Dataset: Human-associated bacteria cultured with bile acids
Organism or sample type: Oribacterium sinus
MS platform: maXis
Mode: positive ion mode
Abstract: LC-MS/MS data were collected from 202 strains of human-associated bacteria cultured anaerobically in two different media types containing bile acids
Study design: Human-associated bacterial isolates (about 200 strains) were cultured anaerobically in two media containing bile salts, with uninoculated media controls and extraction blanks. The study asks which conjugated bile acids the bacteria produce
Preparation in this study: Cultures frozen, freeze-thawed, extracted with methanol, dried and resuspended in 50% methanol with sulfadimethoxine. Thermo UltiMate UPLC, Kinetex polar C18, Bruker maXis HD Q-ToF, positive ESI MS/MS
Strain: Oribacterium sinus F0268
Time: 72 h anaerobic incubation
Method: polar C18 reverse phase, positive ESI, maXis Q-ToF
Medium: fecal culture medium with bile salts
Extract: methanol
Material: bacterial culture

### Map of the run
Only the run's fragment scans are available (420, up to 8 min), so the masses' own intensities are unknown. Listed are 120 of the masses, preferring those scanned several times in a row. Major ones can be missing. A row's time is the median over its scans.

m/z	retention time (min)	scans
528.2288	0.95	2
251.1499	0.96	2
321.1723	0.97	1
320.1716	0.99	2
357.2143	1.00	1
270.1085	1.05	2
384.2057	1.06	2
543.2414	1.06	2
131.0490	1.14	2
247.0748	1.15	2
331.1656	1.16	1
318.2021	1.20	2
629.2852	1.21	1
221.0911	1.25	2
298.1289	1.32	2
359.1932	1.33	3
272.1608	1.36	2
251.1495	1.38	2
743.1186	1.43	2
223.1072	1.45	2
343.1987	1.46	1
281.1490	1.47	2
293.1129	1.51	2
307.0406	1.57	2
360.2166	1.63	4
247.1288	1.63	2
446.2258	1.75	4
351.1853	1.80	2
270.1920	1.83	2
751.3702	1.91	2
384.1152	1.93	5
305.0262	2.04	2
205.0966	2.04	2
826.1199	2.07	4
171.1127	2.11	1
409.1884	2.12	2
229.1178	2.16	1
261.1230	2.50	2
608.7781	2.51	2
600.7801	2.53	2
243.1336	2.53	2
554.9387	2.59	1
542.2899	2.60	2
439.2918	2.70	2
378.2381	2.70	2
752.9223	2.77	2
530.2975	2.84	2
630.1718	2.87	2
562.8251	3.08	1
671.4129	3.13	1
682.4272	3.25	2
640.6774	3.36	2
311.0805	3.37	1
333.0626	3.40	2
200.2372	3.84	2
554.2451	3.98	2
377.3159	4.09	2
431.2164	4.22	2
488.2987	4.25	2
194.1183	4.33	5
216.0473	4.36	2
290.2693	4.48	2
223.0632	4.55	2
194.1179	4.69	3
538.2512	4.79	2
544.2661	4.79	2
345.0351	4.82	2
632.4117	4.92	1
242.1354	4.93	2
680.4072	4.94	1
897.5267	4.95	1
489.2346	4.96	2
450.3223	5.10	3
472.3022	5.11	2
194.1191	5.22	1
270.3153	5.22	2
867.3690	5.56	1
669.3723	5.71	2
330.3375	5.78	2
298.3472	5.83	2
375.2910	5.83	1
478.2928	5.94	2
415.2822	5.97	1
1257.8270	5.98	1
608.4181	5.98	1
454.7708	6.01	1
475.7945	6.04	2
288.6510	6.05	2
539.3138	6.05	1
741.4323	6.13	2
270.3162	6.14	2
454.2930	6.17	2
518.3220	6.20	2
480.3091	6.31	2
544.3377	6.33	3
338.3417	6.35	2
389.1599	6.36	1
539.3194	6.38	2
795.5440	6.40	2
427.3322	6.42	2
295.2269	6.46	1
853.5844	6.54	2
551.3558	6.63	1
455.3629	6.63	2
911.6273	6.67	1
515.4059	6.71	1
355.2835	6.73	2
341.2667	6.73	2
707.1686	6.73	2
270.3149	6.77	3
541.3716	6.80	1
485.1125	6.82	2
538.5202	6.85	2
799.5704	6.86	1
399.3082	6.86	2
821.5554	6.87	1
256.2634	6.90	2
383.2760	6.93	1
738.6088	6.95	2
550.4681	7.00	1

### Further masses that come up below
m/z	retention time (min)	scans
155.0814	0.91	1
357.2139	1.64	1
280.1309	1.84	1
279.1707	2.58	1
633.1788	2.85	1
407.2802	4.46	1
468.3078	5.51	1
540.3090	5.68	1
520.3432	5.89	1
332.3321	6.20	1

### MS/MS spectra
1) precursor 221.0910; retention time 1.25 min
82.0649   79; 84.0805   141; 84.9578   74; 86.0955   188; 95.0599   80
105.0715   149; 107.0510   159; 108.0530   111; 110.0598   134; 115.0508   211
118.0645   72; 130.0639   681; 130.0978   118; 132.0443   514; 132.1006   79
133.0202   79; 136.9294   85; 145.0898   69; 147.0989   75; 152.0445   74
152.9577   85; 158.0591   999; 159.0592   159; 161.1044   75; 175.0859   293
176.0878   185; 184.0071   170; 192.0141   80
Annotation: Tentatively Oxindolylalanine, NC(CC1C(=O)Nc2ccccc21)C(=O)O (C11H12N2O3, [M+H]+). A better scan would help confirm this. (p = 0.51).
Peak formulas, by exact mass: 82.0649 C5H8N+; 84.0805 C5H10N+; 95.0599 C5H7N2+; 110.0598 C6H8NO+; 115.0508 C4H7N2O2+; 118.0645 C8H8N+; 130.0639 C9H8N+; 132.0443 C8H6NO+; 158.0591 C10H8NO+; 175.0859 C10H11N2O+
Candidates for C11H12N2O3 [M+H]+, with the chance of each: Oxindolylalanine, NC(CC1C(=O)Nc2ccccc21)C(=O)O: 0.51; none of these: 0.49

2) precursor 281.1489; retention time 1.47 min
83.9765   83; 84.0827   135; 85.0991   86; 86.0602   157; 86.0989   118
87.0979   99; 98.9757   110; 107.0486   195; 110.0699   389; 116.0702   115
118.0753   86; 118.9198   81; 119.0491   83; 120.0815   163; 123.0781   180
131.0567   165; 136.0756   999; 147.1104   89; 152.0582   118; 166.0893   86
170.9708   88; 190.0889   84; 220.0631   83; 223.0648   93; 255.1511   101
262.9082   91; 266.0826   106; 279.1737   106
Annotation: [M+H]+ of C14H20N2O4; a weak lead is Tyrosyl-Valine, CC(C)C(NC(=O)C(N)Cc1ccc(O)cc1)C(=O)O or something close to it. (p = 0.58). Likely class: Carboxylic acids and derivatives.
Peak formulas, by exact mass: 86.0602 C4H8NO+; 107.0486 C7H7O+; 116.0702 C5H10NO2+; 119.0491 C8H7O+; 120.0815 C8H10N+; 136.0756 C8H10NO+; 152.0582 C7H8N2O2+•
Candidates for C14H20N2O4 [M+H]+, with the chance of each: Tyrosyl-Valine, CC(C)C(NC(=O)C(N)Cc1ccc(O)cc1)C(=O)O: 0.13; CCCC(NC(=O)C(N)Cc1ccc(O)cc1)C(=O)O (in silico): 0.03; none of these: 0.84

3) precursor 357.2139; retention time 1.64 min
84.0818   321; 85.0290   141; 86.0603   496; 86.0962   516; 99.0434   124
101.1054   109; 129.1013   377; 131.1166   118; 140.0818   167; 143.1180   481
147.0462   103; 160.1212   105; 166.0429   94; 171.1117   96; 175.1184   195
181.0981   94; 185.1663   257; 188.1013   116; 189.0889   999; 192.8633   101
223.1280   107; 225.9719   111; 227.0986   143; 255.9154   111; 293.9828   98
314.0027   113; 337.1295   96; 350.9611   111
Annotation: [M+H]+ of C16H28N4O5; a weak lead is Ile-Pro-Gln, CCC(C)C(N)C(=O)N1CCCC1C(=O)NC(CCC(N)=O)C(=O)O or something close to it. A better scan would help confirm this. (p = 0.52).
Peak formulas, by exact mass: 85.0290 C4H5O2+; 86.0603 C4H8NO+; 86.0962 C5H12N+; 99.0434 C5H7O2+; 129.1013 C6H13N2O+; 140.0818 C6H10N3O+; 143.1180 C7H15N2O+; 171.1117 C8H15N2O2+; 175.1184 C6H15N4O2+; 189.0889 C10H11N3O+•; 223.1280 C8H19N2O5+
Candidates for C16H28N4O5 [M+H]+, with the chance of each: Ile-Pro-Gln, CCC(C)C(N)C(=O)N1CCCC1C(=O)NC(CCC(N)=O)C(=O)O: 0.31; Leu-Pro-Gln, CC(C)CC(N)C(=O)N1CCCC1C(=O)NC(CCC(N)=O)C(=O)O: 0.16; none of these: 0.53

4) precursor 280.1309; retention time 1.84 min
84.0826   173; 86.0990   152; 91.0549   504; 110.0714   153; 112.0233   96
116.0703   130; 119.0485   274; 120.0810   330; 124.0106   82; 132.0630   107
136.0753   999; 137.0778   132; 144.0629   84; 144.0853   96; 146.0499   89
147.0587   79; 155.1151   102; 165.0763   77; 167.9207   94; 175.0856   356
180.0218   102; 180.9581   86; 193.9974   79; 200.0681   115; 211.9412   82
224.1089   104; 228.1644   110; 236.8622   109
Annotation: [M+H]+ of C13H17N3O4; a weak lead is asparaginyl-phenylalanine, NC(=O)CC(N)C(=O)NC(Cc1ccccc1)C(=O)O or something close to it. A better scan would help confirm this. (p = 0.65).
Peak formulas, by exact mass: 91.0549 C7H7+; 110.0714 C5H8N3+; 116.0703 C5H10NO2+; 119.0485 C8H7O+; 120.0810 C8H10N+; 136.0753 C8H10NO+; 175.0856 C10H11N2O+
Candidates for C13H17N3O4 [M+H]+, with the chance of each: asparaginyl-phenylalanine, NC(=O)CC(N)C(=O)NC(Cc1ccccc1)C(=O)O: 0.32; NC(=O)C(Cc1ccccc1)NC(=O)C(N)CC(=O)O: 0.09; none of these: 0.59

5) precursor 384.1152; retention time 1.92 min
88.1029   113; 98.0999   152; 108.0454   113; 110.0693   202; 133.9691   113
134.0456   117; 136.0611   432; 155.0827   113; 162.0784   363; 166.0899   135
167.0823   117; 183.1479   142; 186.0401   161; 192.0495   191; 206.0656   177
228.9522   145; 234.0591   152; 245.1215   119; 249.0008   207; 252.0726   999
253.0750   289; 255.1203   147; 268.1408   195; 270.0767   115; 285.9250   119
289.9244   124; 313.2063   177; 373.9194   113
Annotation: Likely S-N6-succinyladenosine, O=C(O)CC(Nc1ncnc2c1ncn2C1OC(CO)C(O)C1O)C(=O)O or a close isomer (C14H17N5O8, [M+H]+). (p = 0.74).
Peak formulas, by exact mass: 134.0456 C5H4N5+; 162.0784 C9H10N2O+•; 167.0823 C8H11N2O2+; 192.0495 C6H10NO6+; 206.0656 C7H12NO6+; 252.0726 C9H10N5O4+; 255.1203 C11H17N3O4+•; 268.1408 C11H18N5O3+
Candidates for C14H17N5O8 [M+H]+, with the chance of each: S-N6-succinyladenosine, O=C(O)CC(Nc1ncnc2c1ncn2C1OC(CO)C(O)C1O)C(=O)O: 0.45; none of these: 0.55

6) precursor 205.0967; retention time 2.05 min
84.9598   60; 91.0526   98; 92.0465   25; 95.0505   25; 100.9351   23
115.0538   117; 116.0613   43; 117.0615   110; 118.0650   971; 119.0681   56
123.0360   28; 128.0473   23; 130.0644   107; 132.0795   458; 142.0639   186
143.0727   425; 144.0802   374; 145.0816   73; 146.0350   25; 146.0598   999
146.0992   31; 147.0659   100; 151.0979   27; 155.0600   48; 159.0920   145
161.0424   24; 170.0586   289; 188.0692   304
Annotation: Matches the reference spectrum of Tryptophan. Formula C11H12N2O2, ion [M+H]+, structure NC(Cc1c[nH]c2ccccc12)C(=O)O. Class: Indoles and derivatives.
Peak formulas, by exact mass: 115.0538 C9H7+; 118.0650 C8H8N+; 130.0644 C9H8N+ indolylmethyl (quinolinium); 143.0727 C10H9N+•; 144.0802 C10H10N+; 146.0598 C9H8NO+; 159.0920 C10H11N2+ tryptophan immonium; 188.0692 C11H10NO2+

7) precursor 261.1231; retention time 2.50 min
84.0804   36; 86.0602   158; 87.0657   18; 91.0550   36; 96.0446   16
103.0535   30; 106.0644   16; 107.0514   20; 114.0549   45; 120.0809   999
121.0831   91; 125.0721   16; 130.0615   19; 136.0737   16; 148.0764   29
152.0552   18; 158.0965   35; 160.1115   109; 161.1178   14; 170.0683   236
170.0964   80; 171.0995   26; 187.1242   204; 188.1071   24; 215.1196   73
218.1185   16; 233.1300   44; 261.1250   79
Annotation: C14H16N2O3, [M+H]+: cyclo(Phe-4-Hyp) or an isomer (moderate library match). c1cccc(CC2NC(=O)C3CC(O)CN3C2=O)c1 Could also be cyclo(-L-Phe-D-6-Hyp) (O=C1C(Cc2ccccc2)NC(=O)C2(O)CCCN12). (Organic acids and derivatives > Carboxylic acids and derivatives).
Peak formulas, by exact mass: 103.0535 C8H7+; 114.0549 C5H8NO2+; 120.0809 C8H10N+; 170.0683 C7H10N2O3+•; 261.1250 C14H17N2O3+ (precursor)

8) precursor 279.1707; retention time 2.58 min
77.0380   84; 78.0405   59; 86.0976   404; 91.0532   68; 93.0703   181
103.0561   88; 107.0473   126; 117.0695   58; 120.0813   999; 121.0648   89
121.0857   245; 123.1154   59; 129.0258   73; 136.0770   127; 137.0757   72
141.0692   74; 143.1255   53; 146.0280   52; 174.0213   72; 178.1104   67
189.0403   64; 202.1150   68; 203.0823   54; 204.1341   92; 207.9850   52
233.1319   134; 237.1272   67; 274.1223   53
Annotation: [M+H]+ of C15H22N2O3; a weak lead is Phenylalanylisoleucine, CCC(C)C(NC(=O)C(N)Cc1ccccc1)C(=O)O or something close to it. (p = 0.58). Likely class: Carboxylic acids and derivatives.
Peak formulas, by exact mass: 77.0380 C6H5+; 91.0532 C7H7+; 93.0703 C7H9+; 117.0695 C9H9+; 120.0813 C8H10N+; 121.0648 C8H9O+; 141.0692 C11H9+

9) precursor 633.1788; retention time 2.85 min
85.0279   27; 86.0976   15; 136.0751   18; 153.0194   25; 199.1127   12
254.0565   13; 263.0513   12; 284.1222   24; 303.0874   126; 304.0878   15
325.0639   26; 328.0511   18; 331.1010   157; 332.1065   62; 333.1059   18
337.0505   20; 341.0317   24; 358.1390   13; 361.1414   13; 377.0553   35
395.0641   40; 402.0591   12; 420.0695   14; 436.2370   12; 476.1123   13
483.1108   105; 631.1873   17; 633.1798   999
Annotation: Likely Hesperidin, COc1ccc(C2CC(=O)c3c(O)cc(OC4OC(COC5OC(C)C(O)C(O)C5O)C(O)C(O)C4O)cc3O2)cc1O or a close isomer (C28H34O15, [M+Na]+). (p = 0.85). Likely class: Flavonoids.
Peak formulas, by exact mass: 85.0279 C4H5O2+; 263.0513 C11H12NaO6+; 303.0874 C16H15O6+; 341.0317 C8H14NaO13+; 633.1798 C28H34NaO15+ (precursor)
Candidates for C28H34O15 [M+Na]+, with the chance of each: Hesperidin, COc1ccc(C2CC(=O)c3c(O)cc(OC4OC(COC5OC(C)C(O)C(O)C5O)C(O)C(O)C4O)cc3O2)cc1O: 0.29; Neohesperidin, COc1ccc(C2CC(=O)c3c(O)cc(OC4OC(CO)C(O)C(O)C4OC4OC(C)C(O)C(O)C4O)cc3O2)cc1O: 0.10; COc1cc(C2CC(=O)c3c(O)cc(OC4OC(CO)C(O)C(O)C4OC4OC(C)C(O)C(O)C4O)cc3O2)ccc1O: 0.04; none of these: 0.57

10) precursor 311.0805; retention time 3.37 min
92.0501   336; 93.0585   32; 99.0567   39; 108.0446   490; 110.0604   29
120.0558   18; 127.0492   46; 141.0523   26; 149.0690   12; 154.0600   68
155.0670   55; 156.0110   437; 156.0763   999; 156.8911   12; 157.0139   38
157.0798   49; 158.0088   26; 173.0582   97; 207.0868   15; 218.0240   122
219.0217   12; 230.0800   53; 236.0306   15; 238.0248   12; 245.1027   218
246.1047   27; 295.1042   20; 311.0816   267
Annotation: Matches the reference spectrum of Sulfadimethoxine. Formula C12H14N4O4S, ion [M+H]+, structure COc1cc(NS(=O)(=O)c2ccc(N)cc2)nc(OC)n1. Ambiguous: Sulfadoxine (COc1ncnc(NS(=O)(=O)c2ccc(N)cc2)c1OC) fits too. Belongs to Benzenoids / Benzene and substituted derivatives.
Peak formulas, by exact mass: 92.0501 C6H6N+; 108.0446 C6H6NO+; 110.0604 C6H8NO+; 127.0492 C5H7N2O2+; 154.0600 C6H8N3O2+; 156.0110 C6H6NO2S+; 156.0763 C6H10N3O2+; 218.0240 C9H6N4OS+•; 245.1027 C12H13N4O2+; 311.0816 C12H15N4O4S+ (precursor)

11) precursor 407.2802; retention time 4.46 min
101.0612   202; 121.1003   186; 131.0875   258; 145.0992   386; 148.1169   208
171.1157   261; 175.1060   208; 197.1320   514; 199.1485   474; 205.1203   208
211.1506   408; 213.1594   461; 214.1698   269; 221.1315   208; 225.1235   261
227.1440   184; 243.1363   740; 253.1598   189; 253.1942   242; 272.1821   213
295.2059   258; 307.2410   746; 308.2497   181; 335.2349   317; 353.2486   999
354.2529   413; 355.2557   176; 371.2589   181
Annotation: Tentatively 3-alpha-7-beta-12-keto, CC(CCC(=O)O)C1CCC2C3C(O)CC4CC(O)CCC4(C)C3CC(=O)C12C (C24H38O5, [M+H]+). Some main peaks are unassigned, so the spectrum may be mixed.

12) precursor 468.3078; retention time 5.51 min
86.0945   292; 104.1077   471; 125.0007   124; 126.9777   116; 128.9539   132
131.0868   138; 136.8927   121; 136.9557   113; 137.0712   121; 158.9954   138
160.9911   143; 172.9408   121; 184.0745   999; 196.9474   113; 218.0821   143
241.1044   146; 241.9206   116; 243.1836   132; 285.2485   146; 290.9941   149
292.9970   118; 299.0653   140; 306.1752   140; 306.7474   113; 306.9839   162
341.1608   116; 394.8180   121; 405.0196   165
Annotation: Lipid: LPC 14:0 (C22H46NO7P, [M+H]+).
Peak formulas, by exact mass: 104.1077 C5H14NO+

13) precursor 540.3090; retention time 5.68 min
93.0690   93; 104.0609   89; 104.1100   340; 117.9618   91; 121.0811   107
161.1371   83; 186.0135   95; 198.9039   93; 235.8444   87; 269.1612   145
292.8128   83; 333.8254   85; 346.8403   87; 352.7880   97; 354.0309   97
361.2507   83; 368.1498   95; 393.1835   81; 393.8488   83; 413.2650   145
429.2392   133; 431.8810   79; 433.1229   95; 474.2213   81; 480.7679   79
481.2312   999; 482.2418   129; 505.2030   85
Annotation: Tentatively the lipid LPC 18:3 (C26H48NO7P, [M+Na]+). A better scan would help confirm this. (p = 0.52).
Peak formulas, by exact mass: 93.0690 C7H9+; 269.1612 C14H23NO4+•; 481.2312 C23H39NaO7P+; 482.2418 C23H40NaO7P+•

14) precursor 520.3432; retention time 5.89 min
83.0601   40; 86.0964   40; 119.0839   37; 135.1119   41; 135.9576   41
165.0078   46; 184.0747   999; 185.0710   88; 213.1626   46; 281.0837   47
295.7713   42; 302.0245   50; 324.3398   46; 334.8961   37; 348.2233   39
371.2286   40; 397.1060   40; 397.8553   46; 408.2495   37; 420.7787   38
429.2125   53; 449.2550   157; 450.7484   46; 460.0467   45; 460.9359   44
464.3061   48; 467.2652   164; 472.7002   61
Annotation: Tentatively the lipid LPC 18:2 (C26H50NO7P, [M+H]+). A better scan would help confirm this. (p = 0.64).
Peak formulas, by exact mass: 86.0964 C5H12N+; 184.0747 C12H10NO+; 213.1626 C16H21+

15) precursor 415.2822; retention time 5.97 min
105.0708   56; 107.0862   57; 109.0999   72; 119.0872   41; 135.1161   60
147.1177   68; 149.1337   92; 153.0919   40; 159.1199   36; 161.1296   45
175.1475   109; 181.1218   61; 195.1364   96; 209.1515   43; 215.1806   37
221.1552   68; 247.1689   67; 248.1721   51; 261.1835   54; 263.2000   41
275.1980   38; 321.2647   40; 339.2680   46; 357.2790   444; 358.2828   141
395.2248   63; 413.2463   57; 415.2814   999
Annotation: Tentative: Deoxycholic acid (C24H40O4, [M+Na]+), C1(O)CC2C(CCC3CC(O)CCC32C)C2CCC(C(C)CCC(=O)O)C12C, or a close isomer. Alternative with the same formula: ChenoDeoxyCholic acid (CC(CCC(=O)O)C1CCC2C3C(O)CC4CC(O)CCC4(C)C3CCC12C). Compound class: Steroids and steroid derivatives.
Peak formulas, by exact mass: 107.0862 C8H11+; 135.1161 C10H15+; 175.1475 C13H19+; 181.1218 C11H17O2+; 195.1364 C10H20NaO2+; 209.1515 C11H22NaO2+; 247.1689 C16H23O2+; 263.2000 C17H27O2+; 275.1980 C16H28NaO2+; 339.2680 C24H35O+; 357.2790 C24H37O2+; 415.2814 C24H40NaO4+ (precursor)

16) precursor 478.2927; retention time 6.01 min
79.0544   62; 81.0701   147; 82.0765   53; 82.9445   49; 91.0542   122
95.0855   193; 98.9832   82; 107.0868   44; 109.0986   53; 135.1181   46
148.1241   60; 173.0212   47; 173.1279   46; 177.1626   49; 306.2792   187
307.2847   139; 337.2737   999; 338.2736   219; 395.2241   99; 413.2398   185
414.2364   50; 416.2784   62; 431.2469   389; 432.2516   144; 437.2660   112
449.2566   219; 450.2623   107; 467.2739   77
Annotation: Lipid: LPE 18:2 (C23H44NO7P, [M+H]+).
Peak formulas, by exact mass: 79.0544 C6H7+; 81.0701 C6H9+; 91.0542 C7H7+; 95.0855 C7H11+; 98.9832 H4O4P+; 173.0212 C3H10O6P+; 177.1626 C13H21+; 306.2792 C20H36NO+; 337.2737 C21H37O3+; 437.2660 C21H42O7P+

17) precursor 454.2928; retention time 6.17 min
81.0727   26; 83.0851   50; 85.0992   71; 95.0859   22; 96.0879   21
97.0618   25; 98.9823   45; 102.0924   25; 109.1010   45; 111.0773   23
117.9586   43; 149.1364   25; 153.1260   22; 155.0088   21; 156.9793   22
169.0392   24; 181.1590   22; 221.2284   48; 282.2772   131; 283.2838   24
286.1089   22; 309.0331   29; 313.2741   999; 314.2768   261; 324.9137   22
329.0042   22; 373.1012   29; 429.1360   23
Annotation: Level 3: LPE 16:0 | C21H44NO7P | [M+H]+.
Peak formulas, by exact mass: 83.0851 C6H11+; 109.1010 C8H13+; 282.2772 C18H36NO+; 313.2741 C19H37O3+

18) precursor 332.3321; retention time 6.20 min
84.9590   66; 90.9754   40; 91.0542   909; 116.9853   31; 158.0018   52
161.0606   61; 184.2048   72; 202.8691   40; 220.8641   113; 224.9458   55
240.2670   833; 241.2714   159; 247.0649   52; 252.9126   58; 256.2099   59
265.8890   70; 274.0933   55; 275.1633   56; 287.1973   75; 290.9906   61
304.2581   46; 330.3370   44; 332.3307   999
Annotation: [M]+ of C23H42N; a weak lead is Benzyl-dimethyl-tetradecylammonium, CCCCCCCCCCCCCC[N+](C)(C)Cc1ccccc1 or something close to it. (p = 0.59). Likely class: Benzene and substituted derivatives. A better scan would help confirm this.
Peak formulas, by exact mass: 91.0542 C7H7+; 184.2048 C12H26N+; 240.2670 C16H34N+; 332.3307 C23H42N+ (precursor)

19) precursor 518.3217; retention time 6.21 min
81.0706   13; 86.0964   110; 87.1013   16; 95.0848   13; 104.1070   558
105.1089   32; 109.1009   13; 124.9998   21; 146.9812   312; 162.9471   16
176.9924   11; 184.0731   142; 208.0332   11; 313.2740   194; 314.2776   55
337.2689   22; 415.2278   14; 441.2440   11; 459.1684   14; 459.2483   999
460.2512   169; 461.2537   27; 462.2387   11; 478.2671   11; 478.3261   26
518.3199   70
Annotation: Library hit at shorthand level: LPC 16:0 | C24H50NO7P | [M+Na]+. (lysophosphatidylcholine).
Peak formulas, by exact mass: 81.0706 C6H9+; 86.0964 C5H12N+; 95.0848 C7H11+; 104.1070 C5H14NO+; 109.1009 C8H13+; 146.9812 C2H5NaO4P+; 176.9924 C3H7NaO5P+; 313.2740 C19H37O3+; 459.2483 C21H41NaO7P+; 518.3199 C24H50NNaO7P+ (precursor)

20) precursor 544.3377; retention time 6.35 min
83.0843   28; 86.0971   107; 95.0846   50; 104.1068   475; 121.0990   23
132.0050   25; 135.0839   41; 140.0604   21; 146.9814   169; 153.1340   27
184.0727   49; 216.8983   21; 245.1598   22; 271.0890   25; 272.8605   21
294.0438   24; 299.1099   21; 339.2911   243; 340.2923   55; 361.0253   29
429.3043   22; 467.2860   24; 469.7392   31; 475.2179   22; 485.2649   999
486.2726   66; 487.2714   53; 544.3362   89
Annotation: [M+Na]+ of C26H52NO7P. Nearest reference: LPC 18:1; the fit is partial. Belongs to lysophosphatidylcholine.
Peak formulas, by exact mass: 86.0971 C5H12N+; 95.0846 C7H11+; 104.1068 C5H14NO+; 146.9814 C2H5NaO4P+; 485.2649 C23H43NaO7P+; 544.3362 C26H52NNaO7P+ (precursor)

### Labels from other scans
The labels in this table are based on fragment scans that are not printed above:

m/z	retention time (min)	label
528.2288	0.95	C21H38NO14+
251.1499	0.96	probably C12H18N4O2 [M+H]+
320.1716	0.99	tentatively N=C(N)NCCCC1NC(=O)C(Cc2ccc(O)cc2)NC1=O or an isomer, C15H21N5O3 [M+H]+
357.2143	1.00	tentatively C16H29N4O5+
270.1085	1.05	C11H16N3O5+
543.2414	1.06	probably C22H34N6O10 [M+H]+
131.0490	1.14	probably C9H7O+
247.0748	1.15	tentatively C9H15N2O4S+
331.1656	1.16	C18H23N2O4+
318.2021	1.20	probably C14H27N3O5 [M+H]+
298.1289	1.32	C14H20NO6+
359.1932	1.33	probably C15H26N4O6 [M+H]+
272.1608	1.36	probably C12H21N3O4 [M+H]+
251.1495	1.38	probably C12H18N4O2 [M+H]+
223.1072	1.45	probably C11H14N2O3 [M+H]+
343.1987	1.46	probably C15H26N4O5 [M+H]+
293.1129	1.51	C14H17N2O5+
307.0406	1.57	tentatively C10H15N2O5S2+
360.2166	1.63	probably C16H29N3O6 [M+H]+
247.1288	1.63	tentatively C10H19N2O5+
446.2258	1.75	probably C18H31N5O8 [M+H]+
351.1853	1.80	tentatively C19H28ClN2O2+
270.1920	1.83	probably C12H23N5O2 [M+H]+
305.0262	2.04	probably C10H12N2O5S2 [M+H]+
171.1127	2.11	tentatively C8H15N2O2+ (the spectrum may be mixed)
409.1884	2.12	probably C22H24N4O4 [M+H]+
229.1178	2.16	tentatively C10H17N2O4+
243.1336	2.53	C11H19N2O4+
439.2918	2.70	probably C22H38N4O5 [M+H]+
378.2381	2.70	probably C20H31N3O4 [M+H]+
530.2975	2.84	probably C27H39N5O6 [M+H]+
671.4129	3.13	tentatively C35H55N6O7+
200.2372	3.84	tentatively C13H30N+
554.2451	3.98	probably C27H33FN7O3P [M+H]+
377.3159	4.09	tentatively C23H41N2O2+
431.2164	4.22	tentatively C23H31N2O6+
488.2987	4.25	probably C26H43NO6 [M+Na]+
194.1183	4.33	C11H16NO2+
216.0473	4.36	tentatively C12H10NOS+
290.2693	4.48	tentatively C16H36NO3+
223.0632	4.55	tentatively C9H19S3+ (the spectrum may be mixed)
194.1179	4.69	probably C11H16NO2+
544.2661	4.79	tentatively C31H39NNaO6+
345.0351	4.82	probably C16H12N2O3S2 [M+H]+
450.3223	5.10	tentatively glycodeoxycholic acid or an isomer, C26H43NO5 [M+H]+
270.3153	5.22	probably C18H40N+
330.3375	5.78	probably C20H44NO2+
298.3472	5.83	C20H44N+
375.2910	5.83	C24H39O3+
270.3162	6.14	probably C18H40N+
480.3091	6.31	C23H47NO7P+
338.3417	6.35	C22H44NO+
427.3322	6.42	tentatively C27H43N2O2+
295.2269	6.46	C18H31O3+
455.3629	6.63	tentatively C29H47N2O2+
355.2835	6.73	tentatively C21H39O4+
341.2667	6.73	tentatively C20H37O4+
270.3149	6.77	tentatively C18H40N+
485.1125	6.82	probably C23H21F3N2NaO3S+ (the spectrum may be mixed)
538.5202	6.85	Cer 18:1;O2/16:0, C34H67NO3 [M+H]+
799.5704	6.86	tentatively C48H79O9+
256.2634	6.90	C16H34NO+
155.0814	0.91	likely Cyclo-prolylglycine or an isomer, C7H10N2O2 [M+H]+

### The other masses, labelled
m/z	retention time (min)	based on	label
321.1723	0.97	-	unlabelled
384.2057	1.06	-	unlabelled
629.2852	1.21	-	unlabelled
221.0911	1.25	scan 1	tentatively Oxindolylalanine, C11H12N2O3 [M+H]+
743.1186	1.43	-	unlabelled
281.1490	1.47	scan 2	tentatively Tyrosyl-Valine or an isomer, C14H20N2O4 [M+H]+
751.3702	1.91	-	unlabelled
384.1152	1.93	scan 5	likely S-N6-succinyladenosine or an isomer, C14H17N5O8 [M+H]+
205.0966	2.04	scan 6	putatively Tryptophan, C11H12N2O2 [M+H]+
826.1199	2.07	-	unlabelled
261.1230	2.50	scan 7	tentatively cyclo(Phe-4-Hyp) or an isomer, C14H16N2O3 [M+H]+
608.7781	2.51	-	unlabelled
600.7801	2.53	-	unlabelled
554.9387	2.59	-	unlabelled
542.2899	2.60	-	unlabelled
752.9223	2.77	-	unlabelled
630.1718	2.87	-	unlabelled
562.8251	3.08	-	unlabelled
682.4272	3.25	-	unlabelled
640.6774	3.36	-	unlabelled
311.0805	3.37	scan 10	putatively Sulfadimethoxine or an isomer, C12H14N4O4S [M+H]+, often an added standard
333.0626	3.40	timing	probably [M+Na]+ of the molecule that gives 311.0805 (putatively Sulfadimethoxine or an isomer), often an added standard
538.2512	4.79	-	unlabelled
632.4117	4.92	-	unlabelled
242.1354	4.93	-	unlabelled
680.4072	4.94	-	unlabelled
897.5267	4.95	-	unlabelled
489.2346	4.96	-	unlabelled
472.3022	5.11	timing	probably [M+Na]+ of the molecule that gives 450.3223 (tentatively glycodeoxycholic acid or an isomer)
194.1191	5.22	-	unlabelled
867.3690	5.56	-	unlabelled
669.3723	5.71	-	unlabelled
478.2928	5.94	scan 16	LPE 18:2, C23H44NO7P [M+H]+
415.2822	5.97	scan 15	tentatively Deoxycholic acid or an isomer, C24H40O4 [M+Na]+
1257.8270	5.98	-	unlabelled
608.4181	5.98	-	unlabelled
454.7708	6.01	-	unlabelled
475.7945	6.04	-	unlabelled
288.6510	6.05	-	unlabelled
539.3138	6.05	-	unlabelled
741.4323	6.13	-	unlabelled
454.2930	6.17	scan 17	LPE 16:0, C21H44NO7P [M+H]+
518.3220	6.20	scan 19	putatively LPC 16:0, C24H50NO7P [M+Na]+
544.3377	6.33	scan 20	tentatively LPC 18:1 or an isomer, C26H52NO7P [M+Na]+
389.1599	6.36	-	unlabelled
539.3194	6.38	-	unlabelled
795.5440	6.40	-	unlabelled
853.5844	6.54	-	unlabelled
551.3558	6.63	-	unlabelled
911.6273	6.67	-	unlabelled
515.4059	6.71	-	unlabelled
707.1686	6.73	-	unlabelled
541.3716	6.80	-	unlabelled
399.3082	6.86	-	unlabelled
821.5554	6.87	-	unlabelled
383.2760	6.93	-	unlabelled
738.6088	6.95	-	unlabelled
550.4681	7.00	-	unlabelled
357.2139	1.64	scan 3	tentatively Ile-Pro-Gln or an isomer, C16H28N4O5 [M+H]+
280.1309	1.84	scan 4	tentatively asparaginyl-phenylalanine or an isomer, C13H17N3O4 [M+H]+
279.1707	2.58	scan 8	tentatively Phenylalanylisoleucine or an isomer, C15H22N2O3 [M+H]+
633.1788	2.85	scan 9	likely Hesperidin or an isomer, C28H34O15 [M+Na]+
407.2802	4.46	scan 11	tentatively 3-alpha-7-beta-12-keto, C24H38O5 [M+H]+ (the spectrum may be mixed)
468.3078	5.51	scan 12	LPC 14:0, C22H46NO7P [M+H]+
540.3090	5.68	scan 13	tentatively LPC 18:3, C26H48NO7P [M+Na]+
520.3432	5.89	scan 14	tentatively LPC 18:2, C26H50NO7P [M+H]+
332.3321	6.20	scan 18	tentatively Benzyl-dimethyl-tetradecylammonium or an isomer, C23H42N [M]+, usually a lab contaminant

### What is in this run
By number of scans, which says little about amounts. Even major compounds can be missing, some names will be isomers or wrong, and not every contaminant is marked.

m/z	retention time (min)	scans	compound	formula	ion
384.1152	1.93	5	likely S-N6-succinyladenosine or an isomer	C14H17N5O8	[M+H]+
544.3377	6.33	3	tentatively LPC 18:1 or an isomer	C26H52NO7P	[M+Na]+
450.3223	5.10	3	tentatively glycodeoxycholic acid or an isomer	C26H43NO5	[M+H]+
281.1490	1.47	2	tentatively Tyrosyl-Valine or an isomer	C14H20N2O4	[M+H]+
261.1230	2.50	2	tentatively cyclo(Phe-4-Hyp) or an isomer	C14H16N2O3	[M+H]+
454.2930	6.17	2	LPE 16:0	C21H44NO7P	[M+H]+
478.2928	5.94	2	LPE 18:2	C23H44NO7P	[M+H]+
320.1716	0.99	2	tentatively N=C(N)NCCCC1NC(=O)C(Cc2ccc(O)cc2)NC1=O or an isomer	C15H21N5O3	[M+H]+
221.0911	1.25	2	tentatively Oxindolylalanine	C11H12N2O3	[M+H]+
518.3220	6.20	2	putatively LPC 16:0	C24H50NO7P	[M+Na]+
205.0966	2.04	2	putatively Tryptophan	C11H12N2O2	[M+H]+
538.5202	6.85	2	Cer 18:1;O2/16:0	C34H67NO3	[M+H]+
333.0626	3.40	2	putatively Sulfadimethoxine or an isomer, often an added standard	C12H14N4O4S	probably [M+Na]+
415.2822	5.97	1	tentatively Deoxycholic acid or an isomer	C24H40O4	[M+Na]+
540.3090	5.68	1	tentatively LPC 18:3	C26H48NO7P	[M+Na]+
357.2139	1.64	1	tentatively Ile-Pro-Gln or an isomer	C16H28N4O5	[M+H]+
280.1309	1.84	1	tentatively asparaginyl-phenylalanine or an isomer	C13H17N3O4	[M+H]+
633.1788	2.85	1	likely Hesperidin or an isomer	C28H34O15	[M+Na]+
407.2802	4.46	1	tentatively 3-alpha-7-beta-12-keto (the spectrum may be mixed)	C24H38O5	[M+H]+
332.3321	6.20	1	tentatively Benzyl-dimethyl-tetradecylammonium or an isomer, usually a lab contaminant	C23H42N	[M]+
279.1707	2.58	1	tentatively Phenylalanylisoleucine or an isomer	C15H22N2O3	[M+H]+
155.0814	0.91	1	likely Cyclo-prolylglycine or an isomer	C7H10N2O2	[M+H]+
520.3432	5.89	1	tentatively LPC 18:2	C26H50NO7P	[M+H]+
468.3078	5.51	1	LPC 14:0	C22H46NO7P	[M+H]+